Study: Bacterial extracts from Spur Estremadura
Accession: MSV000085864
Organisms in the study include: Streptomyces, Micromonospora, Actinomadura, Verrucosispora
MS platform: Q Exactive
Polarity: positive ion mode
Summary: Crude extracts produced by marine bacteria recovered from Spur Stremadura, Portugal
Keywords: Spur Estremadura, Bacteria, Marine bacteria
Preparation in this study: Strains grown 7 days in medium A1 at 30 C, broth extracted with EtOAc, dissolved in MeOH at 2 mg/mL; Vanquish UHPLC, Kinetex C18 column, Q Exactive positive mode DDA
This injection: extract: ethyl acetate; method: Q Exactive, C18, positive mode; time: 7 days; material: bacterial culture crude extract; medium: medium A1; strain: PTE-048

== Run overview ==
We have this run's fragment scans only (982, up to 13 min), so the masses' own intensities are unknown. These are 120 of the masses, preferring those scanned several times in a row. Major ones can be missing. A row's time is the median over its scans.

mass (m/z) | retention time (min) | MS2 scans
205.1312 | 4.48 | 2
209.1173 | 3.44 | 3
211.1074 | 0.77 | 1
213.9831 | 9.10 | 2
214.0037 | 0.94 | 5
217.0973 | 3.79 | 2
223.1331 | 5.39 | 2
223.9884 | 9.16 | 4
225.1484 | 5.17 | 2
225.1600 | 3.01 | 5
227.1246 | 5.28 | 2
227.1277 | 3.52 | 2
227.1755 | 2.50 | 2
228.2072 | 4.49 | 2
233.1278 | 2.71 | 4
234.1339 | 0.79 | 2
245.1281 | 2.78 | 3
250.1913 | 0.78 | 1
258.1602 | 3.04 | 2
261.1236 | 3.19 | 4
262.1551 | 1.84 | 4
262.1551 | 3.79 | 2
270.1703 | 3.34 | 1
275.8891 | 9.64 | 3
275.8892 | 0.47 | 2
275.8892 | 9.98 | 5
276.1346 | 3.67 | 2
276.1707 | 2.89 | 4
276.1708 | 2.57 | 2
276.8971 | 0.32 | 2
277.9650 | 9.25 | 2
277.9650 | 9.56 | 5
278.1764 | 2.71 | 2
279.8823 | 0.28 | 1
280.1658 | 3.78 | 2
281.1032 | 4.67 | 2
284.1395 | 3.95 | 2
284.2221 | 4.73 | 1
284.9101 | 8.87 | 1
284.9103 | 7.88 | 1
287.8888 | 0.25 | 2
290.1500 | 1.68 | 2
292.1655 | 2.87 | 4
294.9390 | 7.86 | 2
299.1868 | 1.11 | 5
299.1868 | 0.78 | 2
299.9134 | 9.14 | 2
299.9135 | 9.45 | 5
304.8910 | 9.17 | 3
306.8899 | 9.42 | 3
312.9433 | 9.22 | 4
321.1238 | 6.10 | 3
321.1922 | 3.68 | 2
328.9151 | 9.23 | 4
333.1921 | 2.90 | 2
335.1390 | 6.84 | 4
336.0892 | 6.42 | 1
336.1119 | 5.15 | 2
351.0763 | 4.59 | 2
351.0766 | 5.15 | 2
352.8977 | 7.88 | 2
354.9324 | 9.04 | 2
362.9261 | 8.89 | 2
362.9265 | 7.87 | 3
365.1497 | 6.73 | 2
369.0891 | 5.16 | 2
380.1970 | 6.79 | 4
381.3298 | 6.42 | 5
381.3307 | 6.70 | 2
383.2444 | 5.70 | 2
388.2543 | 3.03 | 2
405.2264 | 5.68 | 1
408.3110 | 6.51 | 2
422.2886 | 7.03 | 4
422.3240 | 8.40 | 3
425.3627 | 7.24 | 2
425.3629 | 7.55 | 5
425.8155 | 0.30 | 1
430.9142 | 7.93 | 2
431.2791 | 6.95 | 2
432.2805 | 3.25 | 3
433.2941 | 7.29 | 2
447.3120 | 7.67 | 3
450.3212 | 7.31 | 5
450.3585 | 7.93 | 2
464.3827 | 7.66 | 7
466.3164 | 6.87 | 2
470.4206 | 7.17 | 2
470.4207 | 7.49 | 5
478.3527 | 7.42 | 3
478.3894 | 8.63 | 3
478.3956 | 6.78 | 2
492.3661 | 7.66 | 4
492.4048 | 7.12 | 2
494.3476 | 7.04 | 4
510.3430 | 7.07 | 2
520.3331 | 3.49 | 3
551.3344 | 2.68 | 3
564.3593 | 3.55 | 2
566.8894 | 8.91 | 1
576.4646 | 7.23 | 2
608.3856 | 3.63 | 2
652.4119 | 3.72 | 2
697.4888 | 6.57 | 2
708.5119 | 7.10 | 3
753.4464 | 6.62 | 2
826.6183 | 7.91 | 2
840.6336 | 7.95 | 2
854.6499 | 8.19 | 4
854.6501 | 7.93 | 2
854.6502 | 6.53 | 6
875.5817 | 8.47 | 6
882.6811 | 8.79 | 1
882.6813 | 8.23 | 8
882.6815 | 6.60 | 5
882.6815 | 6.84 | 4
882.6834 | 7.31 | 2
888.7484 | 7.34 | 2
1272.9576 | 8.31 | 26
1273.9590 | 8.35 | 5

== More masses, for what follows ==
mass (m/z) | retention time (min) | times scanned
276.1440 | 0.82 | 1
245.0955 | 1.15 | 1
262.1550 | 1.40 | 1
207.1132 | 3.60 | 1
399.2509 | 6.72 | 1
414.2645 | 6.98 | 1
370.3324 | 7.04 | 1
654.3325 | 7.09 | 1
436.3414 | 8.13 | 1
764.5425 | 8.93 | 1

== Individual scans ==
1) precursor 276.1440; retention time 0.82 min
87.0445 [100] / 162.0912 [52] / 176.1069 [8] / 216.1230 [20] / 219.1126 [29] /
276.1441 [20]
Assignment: Likely 2-[bis(2-acetyloxyethyl)amino]ethyl acetate, CC(=O)OCCN(CCOC(C)=O)CCOC(C)=O (C12H21NO6, [M+H]+). Class: Carboxylic acids and derivatives.
Chance of each structure for C12H21NO6 [M+H]+: 2-[bis(2-acetyloxyethyl)amino]ethyl acetate, CC(=O)OCCN(CCOC(C)=O)CCOC(C)=O: 0.72; none of these: 0.28
Peak assignments: 276.1441 precursor; 216.1230 C10H18NO4+ from *CCN(CCOC(C)=O)CCOC(C)=O; 176.1069 C11H14NO+; 162.0912 C10H12NO+; 87.0445 C4H7O2+ from *CCOC(C)=O

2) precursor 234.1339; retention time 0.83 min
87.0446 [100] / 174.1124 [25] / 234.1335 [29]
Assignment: [M+H]+ of C10H19NO5; best candidate, uncertain: 2-[2-acetyloxyethyl(2-hydroxyethyl)amino]ethyl acetate, CC(=O)OCCN(CCO)CCOC(C)=O. Class: Carboxylic acids and derivatives.
Chance of each structure for C10H19NO5 [M+H]+: 2-[2-acetyloxyethyl(2-hydroxyethyl)amino]ethyl acetate, CC(=O)OCCN(CCO)CCOC(C)=O: 0.64; none of these: 0.36
Peak assignments: 234.1335 precursor; 174.1124 C8H16NO3+ (loss of C2H4O2); 87.0446 C4H7O2+

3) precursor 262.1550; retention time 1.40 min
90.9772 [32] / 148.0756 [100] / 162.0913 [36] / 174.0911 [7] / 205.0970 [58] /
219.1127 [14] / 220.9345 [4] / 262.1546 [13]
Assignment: [M+H]+ of C14H19N3O2; best candidate, uncertain: CNC(=O)Oc1ccc2c(c1)C1(C)CCN(C)C1N2. Class: Indoles and derivatives.
Chance of each structure for C14H19N3O2 [M+H]+: CNC(=O)Oc1ccc2c(c1)C1(C)CCN(C)C1N2: 0.68; CNC(=O)Oc1ccc2c(c1)C1CCN(C)C1N2C: 0.06; CN1CCC2(C)c3cc(OC(N)=O)ccc3N(C)C12: 0.03; none of these: 0.23
Peak assignments: 262.1546 precursor; 219.1127 C12H15N2O2+ (loss of C2H5N); 205.0970 C11H13N2O2+ (loss of C3H7N); 174.0911 C11H12NO+ (loss of C3H8N2O); 162.0913 C10H12NO+; 148.0756 C9H10NO+

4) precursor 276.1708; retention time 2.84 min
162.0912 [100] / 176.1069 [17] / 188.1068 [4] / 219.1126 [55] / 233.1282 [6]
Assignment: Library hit: Physostigmine; C15H21N3O2; [M+H]+; CN=C(O)Oc1ccc2c(c1)C1(C)CCN(C)C1N2C. (Indoles and derivatives).
Peak assignments: 233.1282 C13H17N2O2+ (loss of C2H5N); 219.1126 C12H15N2O2+ (loss of C3H7N); 188.1068 C12H14NO+ (loss of C3H8N2O); 176.1069 C11H14NO+; 162.0912 C10H12NO+

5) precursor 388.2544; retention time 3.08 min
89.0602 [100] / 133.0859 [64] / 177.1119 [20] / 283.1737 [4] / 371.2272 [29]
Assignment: C16H34O9, seen as [M+NH4]+; assigned to Octaethylene glycol, OCCOCCOCCOCCOCCOCCOCCOCCO. Class: Organooxygen compounds.
Chance of each structure for C16H34O9 [M+NH4]+: Octaethylene glycol, OCCOCCOCCOCCOCCOCCOCCOCCO: 0.91; none of these: 0.09
Peak assignments: 177.1119 C8H17O4+ from *CCOCCOCCOCCO; 133.0859 C6H13O3+ from *CCOCCOCCO; 89.0602 C4H9O2+ from *CCOCCO

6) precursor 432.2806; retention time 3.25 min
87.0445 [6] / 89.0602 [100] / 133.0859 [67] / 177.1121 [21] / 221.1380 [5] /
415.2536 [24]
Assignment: Likely Nonaethylene glycol, OCCOCCOCCOCCOCCOCCOCCOCCOCCO (C18H38O10, [M+NH4]+). Class: Organooxygen compounds.
Chance of each structure for C18H38O10 [M+NH4]+: Nonaethylene glycol, OCCOCCOCCOCCOCCOCCOCCOCCOCCO: 0.88; none of these: 0.12
Peak assignments: 415.2536 C18H39O10+ (loss of NH3); 221.1380 C10H21O5+ from *CCOCCOCCOCCOCCO; 177.1121 C8H17O4+ from *CCOCCOCCOCCO; 133.0859 C6H13O3+ from *CCOCCOCCO; 89.0602 C4H9O2+ from *CCOCCO; 87.0445 C4H7O2+

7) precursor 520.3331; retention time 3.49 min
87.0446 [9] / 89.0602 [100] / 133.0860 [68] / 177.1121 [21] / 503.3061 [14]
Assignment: [M+NH4]+ of undecaethylene glycol (C22H46O12); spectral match. OCCOCCOCCOCCOCCOCCOCCOCCOCCOCCOCCO. (Organooxygen compounds).
Peak assignments: 503.3061 C22H47O12+ (loss of NH3); 177.1121 C8H17O4+ from *CCOCCOCCOCCO; 133.0860 C6H13O3+ from *CCOCCOCCO; 89.0602 C4H9O2+ from *CCOCCO; 87.0446 C4H7O2+

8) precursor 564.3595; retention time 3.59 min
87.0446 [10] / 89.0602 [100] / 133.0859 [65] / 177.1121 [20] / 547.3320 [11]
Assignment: [M+NH4]+, C24H50O13, OCCOCCOCCOCCOCCOCCOCCOCCOCCOCCOCCOCCO, dodecaethylene glycol [level 2]. Belongs to Organic oxygen compounds > Organooxygen compounds.
Peak assignments: 547.3320 C24H51O13+ (loss of NH3); 177.1121 C8H17O4+ from *CCOCCOCCOCCO; 133.0859 C6H13O3+ from *CCOCCOCCO; 89.0602 C4H9O2+ from *CCOCCO; 87.0446 C4H7O2+

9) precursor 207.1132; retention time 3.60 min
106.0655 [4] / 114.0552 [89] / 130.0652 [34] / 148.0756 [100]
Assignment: [M+H]+ of C11H14N2O2; best candidate, uncertain: N-Acetylkynuramine, CC(=O)NCCC(=O)c1ccccc1N.
Chance of each structure for C11H14N2O2 [M+H]+: N-Acetylkynuramine, CC(=O)NCCC(=O)c1ccccc1N: 0.66; none of these: 0.34
Peak assignments: 148.0756 C9H10NO+ (loss of C2H5NO); 130.0652 C9H8N+ (loss of C2H7NO2); 114.0552 C5H8NO2+ (loss of C6H7N); 106.0655 C7H8N+

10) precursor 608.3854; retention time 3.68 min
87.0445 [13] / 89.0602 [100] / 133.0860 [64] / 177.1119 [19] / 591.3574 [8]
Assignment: Level 3: C26H54O14 | [M+NH4]+ | HO-PEG13-OH or isomer | OCCOCCOCCOCCOCCOCCOCCOCCOCCOCCOCCOCCOCCO.
Peak assignments: 177.1119 C8H17O4+; 133.0860 C6H13O3+; 89.0602 C4H9O2+; 87.0445 C4H7O2+

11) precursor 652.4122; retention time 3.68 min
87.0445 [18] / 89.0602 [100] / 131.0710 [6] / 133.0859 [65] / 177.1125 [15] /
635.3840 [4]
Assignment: Tentative: HO-PEG14-OH (C28H58O15, [M+NH4]+), OCCOCCOCCOCCOCCOCCOCCOCCOCCOCCOCCOCCOCCOCCO, or a close isomer.
Peak assignments: 177.1125 C8H17O4+; 133.0859 C6H13O3+; 131.0710 C6H11O3+; 89.0602 C4H9O2+; 87.0445 C4H7O2+

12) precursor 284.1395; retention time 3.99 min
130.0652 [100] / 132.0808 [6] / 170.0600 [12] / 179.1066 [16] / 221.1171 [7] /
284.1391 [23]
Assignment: [M+H]+ of cyclo(L-Trp-L-Pro) (C16H17N3O2); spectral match. O=C1NC(Cc2c[nH]c3ccccc23)C(=O)N2CCCC12. Compound class: Carboxylic acids and derivatives.
Peak assignments: 284.1391 precursor; 170.0600 C11H8NO+; 132.0808 C9H10N+ from *Cc1c[nH]c2ccccc12; 130.0652 C9H8N+ indolylmethyl (quinolinium)

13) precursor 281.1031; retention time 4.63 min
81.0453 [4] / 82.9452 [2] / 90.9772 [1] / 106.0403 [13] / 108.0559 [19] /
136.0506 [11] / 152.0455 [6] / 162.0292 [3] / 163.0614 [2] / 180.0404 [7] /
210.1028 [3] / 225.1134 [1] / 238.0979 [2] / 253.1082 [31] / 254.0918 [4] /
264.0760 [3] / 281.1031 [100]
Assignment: [M+H]+ of C15H12N4O2; best candidate, uncertain: O=c1[nH]c(=Cc2cnc[nH]2)c(=O)[nH]c1=Cc1ccccc1. Class: Diazines.
Chance of each structure for C15H12N4O2 [M+H]+: O=c1[nH]c(=Cc2cnc[nH]2)c(=O)[nH]c1=Cc1ccccc1: 0.54; O=c1[nH]c(=Cc2ncc[nH]2)c(=O)[nH]c1=Cc1ccccc1: 0.11; none of these: 0.35
Peak assignments: 281.1031 precursor; 253.1082 C14H13N4O+ (loss of CO); 238.0979 C14H12N3O+ (loss of HNCO); 225.1134 C13H13N4+ (loss of C2O2); 210.1028 C13H12N3+ (loss of C2HNO2); 163.0614 C7H7N4O+; 162.0292 C7H4N3O2+; 152.0455 C6H6N3O2+; 136.0506 C6H6N3O+; 108.0559 C5H6N3+; 106.0403 C5H4N3+; 81.0453 C4H5N2+

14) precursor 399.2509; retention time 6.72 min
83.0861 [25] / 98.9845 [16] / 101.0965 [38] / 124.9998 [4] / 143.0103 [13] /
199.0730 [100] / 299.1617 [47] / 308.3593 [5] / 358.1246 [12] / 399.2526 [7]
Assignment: C18H39O7P, seen as [M+H]+. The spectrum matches Tri(butoxyethyl)phosphate, CCCCOCCOP(=O)(OCCOCCCC)OCCOCCCC (MSI level 2). Belongs to Organic phosphoric acids and derivatives.
Peak assignments: 399.2526 precursor; 299.1617 C12H28O6P+ from *OP(=O)(OCCOCCCC)OCCOCCCC; 199.0730 C6H16O5P+; 143.0103 C2H8O5P+; 124.9998 C2H6O4P+; 101.0965 C6H13O+ from *CCOCCCC; 98.9845 H4O4P+; 83.0861 C6H11+

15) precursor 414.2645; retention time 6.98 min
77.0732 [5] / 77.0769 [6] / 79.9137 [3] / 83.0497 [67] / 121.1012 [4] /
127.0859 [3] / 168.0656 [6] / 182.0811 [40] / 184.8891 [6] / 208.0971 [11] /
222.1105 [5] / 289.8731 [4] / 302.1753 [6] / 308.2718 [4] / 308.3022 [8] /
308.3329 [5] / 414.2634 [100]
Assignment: Tentatively 10-Ketone piericidin A, CC=C(C)C(=O)C(C)C=C(C)C=CCC(C)=CCc1[nH]c(OC)c(OC)c(=O)c1C or a related isomer (C25H35NO4, [M+H]+). Class: Prenol lipids.
Chance of each structure: 10-Ketone piericidin A, CC=C(C)C(=O)C(C)C=C(C)C=CCC(C)=CCc1[nH]c(OC)c(OC)c(=O)c1C as [M+H]+: 0.42; Piericidin C1, COc1nc(CC=C(C)CC=CC(C)=CC(C)C(O)C2(C)OC2C)c(C)c(O)c1OC as [M+H-H2O]+: 0.05; none of these: 0.53
Peak assignments: 414.2634 precursor; 302.1753 C18H24NO3+; 208.0971 C11H14NO3+; 182.0811 C9H12NO3+; 168.0656 C8H10NO3+; 121.1012 C9H13+; 83.0497 C5H7O+

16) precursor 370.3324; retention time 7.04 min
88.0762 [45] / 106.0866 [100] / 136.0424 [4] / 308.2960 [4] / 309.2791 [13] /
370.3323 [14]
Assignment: Probably FA 18:1 amide of diethanolamine, C22H43NO3, as [M+H]+.
Peak assignments: 370.3323 precursor; 309.2791 C20H37O2+ (loss of C2H7NO); 308.2960 C20H38NO+ (loss of C2H6O2); 106.0866 C4H12NO2+; 88.0762 C4H10NO+

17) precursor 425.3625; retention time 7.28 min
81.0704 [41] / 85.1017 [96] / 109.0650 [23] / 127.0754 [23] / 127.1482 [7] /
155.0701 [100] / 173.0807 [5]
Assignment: Likely DINCH, CC(C)CCCCCCOC(=O)C1CCCCC1C(=O)OCCCCCCC(C)C (C26H48O4, [M+H]+). Class: Fatty Acyls.
Chance of each structure for C26H48O4 [M+H]+: DINCH, CC(C)CCCCCCOC(=O)C1CCCCC1C(=O)OCCCCCCC(C)C: 0.82; dinonyl cyclohexane-1,2-dicarboxylate, CCCCCCCCCOC(=O)C1CCCCC1C(=O)OCCCCCCCCC: 0.04; none of these: 0.14
Peak assignments: 173.0807 C8H13O4+; 155.0701 C8H11O3+; 127.1482 C9H19+ from *CCCCCCC(C)C; 127.0754 C7H11O2+; 109.0650 C7H9O+; 85.1017 C6H13+ from *CCCC(C)C; 81.0704 C6H9+

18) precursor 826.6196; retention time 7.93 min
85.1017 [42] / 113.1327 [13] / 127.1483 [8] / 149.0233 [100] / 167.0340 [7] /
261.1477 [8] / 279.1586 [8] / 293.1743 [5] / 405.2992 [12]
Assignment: Tentatively 2-O-(6-methylheptyl) 1-O-nonyl benzene-1,2-dicarboxylate, CCCCCCCCCOC(=O)c1ccccc1C(=O)OCCCCCC(C)C or a related isomer (C25H40O4, [2M+NH4]+). Class: Benzene and substituted derivatives. This ion alone may not settle the call.
Peak assignments: 293.1743 C17H25O4+; 167.0340 C8H7O4+; 149.0233 C8H5O3+; 127.1483 C9H19+; 113.1327 C8H17+; 85.1017 C6H13+

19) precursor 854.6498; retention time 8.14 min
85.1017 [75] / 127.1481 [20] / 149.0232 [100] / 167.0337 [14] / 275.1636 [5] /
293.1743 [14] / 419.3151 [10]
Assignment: Tentatively Diisononyl phthalate, CC(C)CCCCCCOC(=O)c1ccccc1C(=O)OCCCCCCC(C)C or a related isomer (C26H42O4, [2M+NH4]+). Class: Benzene and substituted derivatives. This ion alone may not settle the call.
Peak assignments: 293.1743 C17H25O4+; 167.0337 C8H7O4+; 149.0232 C8H5O3+; 127.1481 C9H19+; 85.1017 C6H13+

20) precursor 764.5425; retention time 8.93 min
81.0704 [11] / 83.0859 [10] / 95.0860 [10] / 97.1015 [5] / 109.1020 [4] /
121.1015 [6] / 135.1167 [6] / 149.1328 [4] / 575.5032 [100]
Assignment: phosphatidylglycerol (or its isomer BMP); PG 34:2; C40H75O10P; [M+NH4]+.
Peak assignments: 575.5032 C37H67O4+; 149.1328 C11H17+; 135.1167 C10H15+; 121.1015 C9H13+; 109.1020 C8H13+; 97.1015 C7H13+; 95.0860 C7H11+; 83.0859 C6H11+; 81.0704 C6H9+

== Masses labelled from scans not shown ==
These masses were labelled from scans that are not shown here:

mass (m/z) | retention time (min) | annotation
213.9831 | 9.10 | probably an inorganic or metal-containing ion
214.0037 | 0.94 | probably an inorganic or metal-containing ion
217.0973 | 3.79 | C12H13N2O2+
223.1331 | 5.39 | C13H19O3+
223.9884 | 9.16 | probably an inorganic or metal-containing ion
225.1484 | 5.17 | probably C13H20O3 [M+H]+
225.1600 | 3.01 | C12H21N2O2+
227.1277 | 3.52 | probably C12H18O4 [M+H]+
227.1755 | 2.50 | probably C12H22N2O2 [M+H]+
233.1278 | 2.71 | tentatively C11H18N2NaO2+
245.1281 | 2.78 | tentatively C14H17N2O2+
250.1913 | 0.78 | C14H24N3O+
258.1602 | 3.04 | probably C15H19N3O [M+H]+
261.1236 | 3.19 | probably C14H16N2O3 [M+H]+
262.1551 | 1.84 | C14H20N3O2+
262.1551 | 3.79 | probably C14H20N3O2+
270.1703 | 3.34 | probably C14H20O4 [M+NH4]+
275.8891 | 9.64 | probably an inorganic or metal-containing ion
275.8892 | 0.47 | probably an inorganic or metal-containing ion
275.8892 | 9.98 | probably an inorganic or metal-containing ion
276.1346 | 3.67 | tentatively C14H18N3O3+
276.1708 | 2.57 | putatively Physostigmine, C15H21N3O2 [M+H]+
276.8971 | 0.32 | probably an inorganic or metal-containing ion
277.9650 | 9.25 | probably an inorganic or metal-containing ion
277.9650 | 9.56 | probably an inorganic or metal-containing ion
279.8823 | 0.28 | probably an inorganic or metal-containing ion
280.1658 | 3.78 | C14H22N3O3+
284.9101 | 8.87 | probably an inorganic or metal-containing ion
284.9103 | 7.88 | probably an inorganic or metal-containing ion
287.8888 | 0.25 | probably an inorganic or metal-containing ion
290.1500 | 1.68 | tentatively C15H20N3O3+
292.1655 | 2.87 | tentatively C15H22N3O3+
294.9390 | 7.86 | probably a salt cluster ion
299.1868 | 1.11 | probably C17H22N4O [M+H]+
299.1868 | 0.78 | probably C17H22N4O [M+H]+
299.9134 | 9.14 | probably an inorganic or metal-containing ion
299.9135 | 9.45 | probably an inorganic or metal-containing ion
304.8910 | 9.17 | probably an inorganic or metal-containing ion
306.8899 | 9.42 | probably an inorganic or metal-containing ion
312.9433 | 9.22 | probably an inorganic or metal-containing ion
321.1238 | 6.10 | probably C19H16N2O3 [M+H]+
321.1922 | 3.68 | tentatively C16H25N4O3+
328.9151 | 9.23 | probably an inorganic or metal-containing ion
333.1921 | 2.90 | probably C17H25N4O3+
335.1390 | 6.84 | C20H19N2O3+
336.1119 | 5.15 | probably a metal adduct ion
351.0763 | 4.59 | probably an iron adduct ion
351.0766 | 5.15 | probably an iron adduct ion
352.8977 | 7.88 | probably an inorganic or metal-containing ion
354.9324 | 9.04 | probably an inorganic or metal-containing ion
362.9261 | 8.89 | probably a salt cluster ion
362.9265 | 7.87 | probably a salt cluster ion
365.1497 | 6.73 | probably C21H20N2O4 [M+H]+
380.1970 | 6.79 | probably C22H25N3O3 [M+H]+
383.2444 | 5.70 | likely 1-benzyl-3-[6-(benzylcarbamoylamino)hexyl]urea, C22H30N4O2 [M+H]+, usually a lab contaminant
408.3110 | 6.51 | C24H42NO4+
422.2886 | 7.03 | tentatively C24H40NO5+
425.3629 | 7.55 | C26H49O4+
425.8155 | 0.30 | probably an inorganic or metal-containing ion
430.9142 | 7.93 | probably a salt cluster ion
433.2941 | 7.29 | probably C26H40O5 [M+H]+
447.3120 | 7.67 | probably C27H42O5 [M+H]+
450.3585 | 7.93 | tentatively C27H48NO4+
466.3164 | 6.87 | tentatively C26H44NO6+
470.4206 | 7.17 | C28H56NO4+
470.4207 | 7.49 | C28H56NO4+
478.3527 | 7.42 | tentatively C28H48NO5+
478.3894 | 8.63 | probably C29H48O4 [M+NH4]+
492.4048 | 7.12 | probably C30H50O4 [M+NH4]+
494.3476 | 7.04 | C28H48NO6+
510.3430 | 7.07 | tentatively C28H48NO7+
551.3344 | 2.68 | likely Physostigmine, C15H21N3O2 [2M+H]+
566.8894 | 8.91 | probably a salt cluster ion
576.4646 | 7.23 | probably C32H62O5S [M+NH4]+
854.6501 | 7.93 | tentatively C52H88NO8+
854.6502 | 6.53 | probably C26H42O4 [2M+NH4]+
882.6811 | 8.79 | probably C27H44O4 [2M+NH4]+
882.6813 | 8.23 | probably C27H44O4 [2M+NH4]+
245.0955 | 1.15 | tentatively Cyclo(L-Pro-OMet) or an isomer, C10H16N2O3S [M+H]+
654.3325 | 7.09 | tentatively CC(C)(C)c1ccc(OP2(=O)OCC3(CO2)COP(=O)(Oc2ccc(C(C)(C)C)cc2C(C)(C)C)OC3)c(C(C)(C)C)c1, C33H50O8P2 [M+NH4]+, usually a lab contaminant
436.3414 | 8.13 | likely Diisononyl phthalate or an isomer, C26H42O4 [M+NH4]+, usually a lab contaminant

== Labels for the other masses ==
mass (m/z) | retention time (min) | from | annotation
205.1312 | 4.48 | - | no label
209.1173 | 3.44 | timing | probably [M+H-H2O]+ of the molecule that gives 227.1277 (C12H18O4)
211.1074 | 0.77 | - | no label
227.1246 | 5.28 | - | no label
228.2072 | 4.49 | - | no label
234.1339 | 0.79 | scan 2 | tentatively 2-[2-acetyloxyethyl(2-hydroxyethyl)amino]ethyl acetate, C10H19NO5 [M+H]+
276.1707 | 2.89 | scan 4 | putatively Physostigmine, C15H21N3O2 [M+H]+
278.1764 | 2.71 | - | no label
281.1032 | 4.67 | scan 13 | tentatively O=c1[nH]c(=Cc2cnc[nH]2)c(=O)[nH]c1=Cc1ccccc1, C15H12N4O2 [M+H]+
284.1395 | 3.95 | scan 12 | putatively cyclo(L-Trp-L-Pro), C16H17N3O2 [M+H]+
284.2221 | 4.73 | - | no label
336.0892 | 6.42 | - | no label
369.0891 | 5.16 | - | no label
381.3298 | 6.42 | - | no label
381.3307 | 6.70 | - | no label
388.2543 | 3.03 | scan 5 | Octaethylene glycol, C16H34O9 [M+NH4]+, usually a lab contaminant
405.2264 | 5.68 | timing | probably [M+Na]+ of the molecule that gives 383.2444 (C22H30N4O2), usually a lab contaminant
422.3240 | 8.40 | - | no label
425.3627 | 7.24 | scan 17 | likely DINCH, C26H48O4 [M+H]+, usually a lab contaminant
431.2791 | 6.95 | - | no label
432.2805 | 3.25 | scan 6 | likely Nonaethylene glycol, C18H38O10 [M+NH4]+, usually a lab contaminant
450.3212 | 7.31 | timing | probably [M+NH4]+ of the molecule that gives 433.2941 (C26H40O5)
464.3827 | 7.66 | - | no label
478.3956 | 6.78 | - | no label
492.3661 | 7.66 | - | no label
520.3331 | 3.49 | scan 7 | putatively undecaethylene glycol, C22H46O12 [M+NH4]+, usually a lab contaminant
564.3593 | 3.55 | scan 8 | putatively dodecaethylene glycol, C24H50O13 [M+NH4]+, usually a lab contaminant
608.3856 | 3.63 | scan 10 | tentatively HO-PEG13-OH or an isomer, C26H54O14 [M+NH4]+, usually a lab contaminant
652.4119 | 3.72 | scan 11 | tentatively HO-PEG14-OH or an isomer, C28H58O15 [M+NH4]+, usually a lab contaminant
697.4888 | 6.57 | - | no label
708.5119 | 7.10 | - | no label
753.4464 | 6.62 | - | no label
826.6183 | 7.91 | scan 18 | tentatively 2-O-(6-methylheptyl) 1-O-nonyl benzene-1,2-dicarboxylate or an isomer, C25H40O4 [2M+NH4]+, usually a lab contaminant
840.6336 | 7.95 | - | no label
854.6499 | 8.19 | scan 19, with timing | probably [2M+NH4]+ of the molecule that gives 436.3414 (likely Diisononyl phthalate or an isomer), usually a lab contaminant
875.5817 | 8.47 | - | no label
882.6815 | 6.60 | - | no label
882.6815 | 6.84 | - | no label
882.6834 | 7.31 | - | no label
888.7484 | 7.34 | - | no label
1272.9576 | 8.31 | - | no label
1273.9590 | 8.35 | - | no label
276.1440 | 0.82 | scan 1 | likely 2-[bis(2-acetyloxyethyl)amino]ethyl acetate, C12H21NO6 [M+H]+, usually a lab contaminant
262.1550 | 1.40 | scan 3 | tentatively CNC(=O)Oc1ccc2c(c1)C1(C)CCN(C)C1N2, C14H19N3O2 [M+H]+
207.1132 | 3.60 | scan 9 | tentatively N-Acetylkynuramine, C11H14N2O2 [M+H]+
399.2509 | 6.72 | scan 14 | putatively Tri(butoxyethyl)phosphate, C18H39O7P [M+H]+, usually a lab contaminant
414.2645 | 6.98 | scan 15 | tentatively 10-Ketone piericidin A or an isomer, C25H35NO4 [M+H]+
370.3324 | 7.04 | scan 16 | likely FA 18:1 amide of diethanolamine, C22H43NO3 [M+H]+, usually a lab contaminant
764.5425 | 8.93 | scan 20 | PG 34:2 or its isomer BMP, C40H75O10P [M+NH4]+

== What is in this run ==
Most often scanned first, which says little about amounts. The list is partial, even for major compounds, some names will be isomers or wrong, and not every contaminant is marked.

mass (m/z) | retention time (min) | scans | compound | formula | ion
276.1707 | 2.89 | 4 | putatively Physostigmine | C15H21N3O2 | [M+H]+
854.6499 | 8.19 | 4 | likely Diisononyl phthalate or an isomer, usually a lab contaminant | C26H42O4 | probably [2M+NH4]+
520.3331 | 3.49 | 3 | putatively undecaethylene glycol, usually a lab contaminant | C22H46O12 | [M+NH4]+
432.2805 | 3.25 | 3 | likely Nonaethylene glycol, usually a lab contaminant | C18H38O10 | [M+NH4]+
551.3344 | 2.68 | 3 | likely Physostigmine | C15H21N3O2 | [2M+H]+
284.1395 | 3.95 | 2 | putatively cyclo(L-Trp-L-Pro) | C16H17N3O2 | [M+H]+
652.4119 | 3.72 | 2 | tentatively HO-PEG14-OH or an isomer, usually a lab contaminant | C28H58O15 | [M+NH4]+
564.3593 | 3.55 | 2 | putatively dodecaethylene glycol, usually a lab contaminant | C24H50O13 | [M+NH4]+
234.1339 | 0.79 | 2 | tentatively 2-[2-acetyloxyethyl(2-hydroxyethyl)amino]ethyl acetate | C10H19NO5 | [M+H]+
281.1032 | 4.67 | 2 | tentatively O=c1[nH]c(=Cc2cnc[nH]2)c(=O)[nH]c1=Cc1ccccc1 | C15H12N4O2 | [M+H]+
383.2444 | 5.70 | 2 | likely 1-benzyl-3-[6-(benzylcarbamoylamino)hexyl]urea, usually a lab contaminant | C22H30N4O2 | [M+H]+
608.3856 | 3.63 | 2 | tentatively HO-PEG13-OH or an isomer, usually a lab contaminant | C26H54O14 | [M+NH4]+
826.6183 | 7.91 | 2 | tentatively 2-O-(6-methylheptyl) 1-O-nonyl benzene-1,2-dicarboxylate or an isomer, usually a lab contaminant | C25H40O4 | [2M+NH4]+
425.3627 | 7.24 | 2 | likely DINCH, usually a lab contaminant | C26H48O4 | [M+H]+
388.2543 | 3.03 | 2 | Octaethylene glycol, usually a lab contaminant | C16H34O9 | [M+NH4]+
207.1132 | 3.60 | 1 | tentatively N-Acetylkynuramine | C11H14N2O2 | [M+H]+
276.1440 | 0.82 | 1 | likely 2-[bis(2-acetyloxyethyl)amino]ethyl acetate, usually a lab contaminant | C12H21NO6 | [M+H]+
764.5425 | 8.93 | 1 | PG 34:2 or its isomer BMP | C40H75O10P | [M+NH4]+
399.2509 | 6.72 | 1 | putatively Tri(butoxyethyl)phosphate, usually a lab contaminant | C18H39O7P | [M+H]+
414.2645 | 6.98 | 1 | tentatively 10-Ketone piericidin A or an isomer | C25H35NO4 | [M+H]+
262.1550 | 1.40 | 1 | tentatively CNC(=O)Oc1ccc2c(c1)C1(C)CCN(C)C1N2 | C14H19N3O2 | [M+H]+
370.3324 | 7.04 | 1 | likely FA 18:1 amide of diethanolamine, usually a lab contaminant | C22H43NO3 | [M+H]+
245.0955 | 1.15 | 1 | tentatively Cyclo(L-Pro-OMet) or an isomer | C10H16N2O3S | [M+H]+
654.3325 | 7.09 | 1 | tentatively CC(C)(C)c1ccc(OP2(=O)OCC3(CO2)COP(=O)(Oc2ccc(C(C)(C)C)cc2C(C)(C)C)OC3)c(C(C)(C)C)c1, usually a lab contaminant | C33H50O8P2 | [M+NH4]+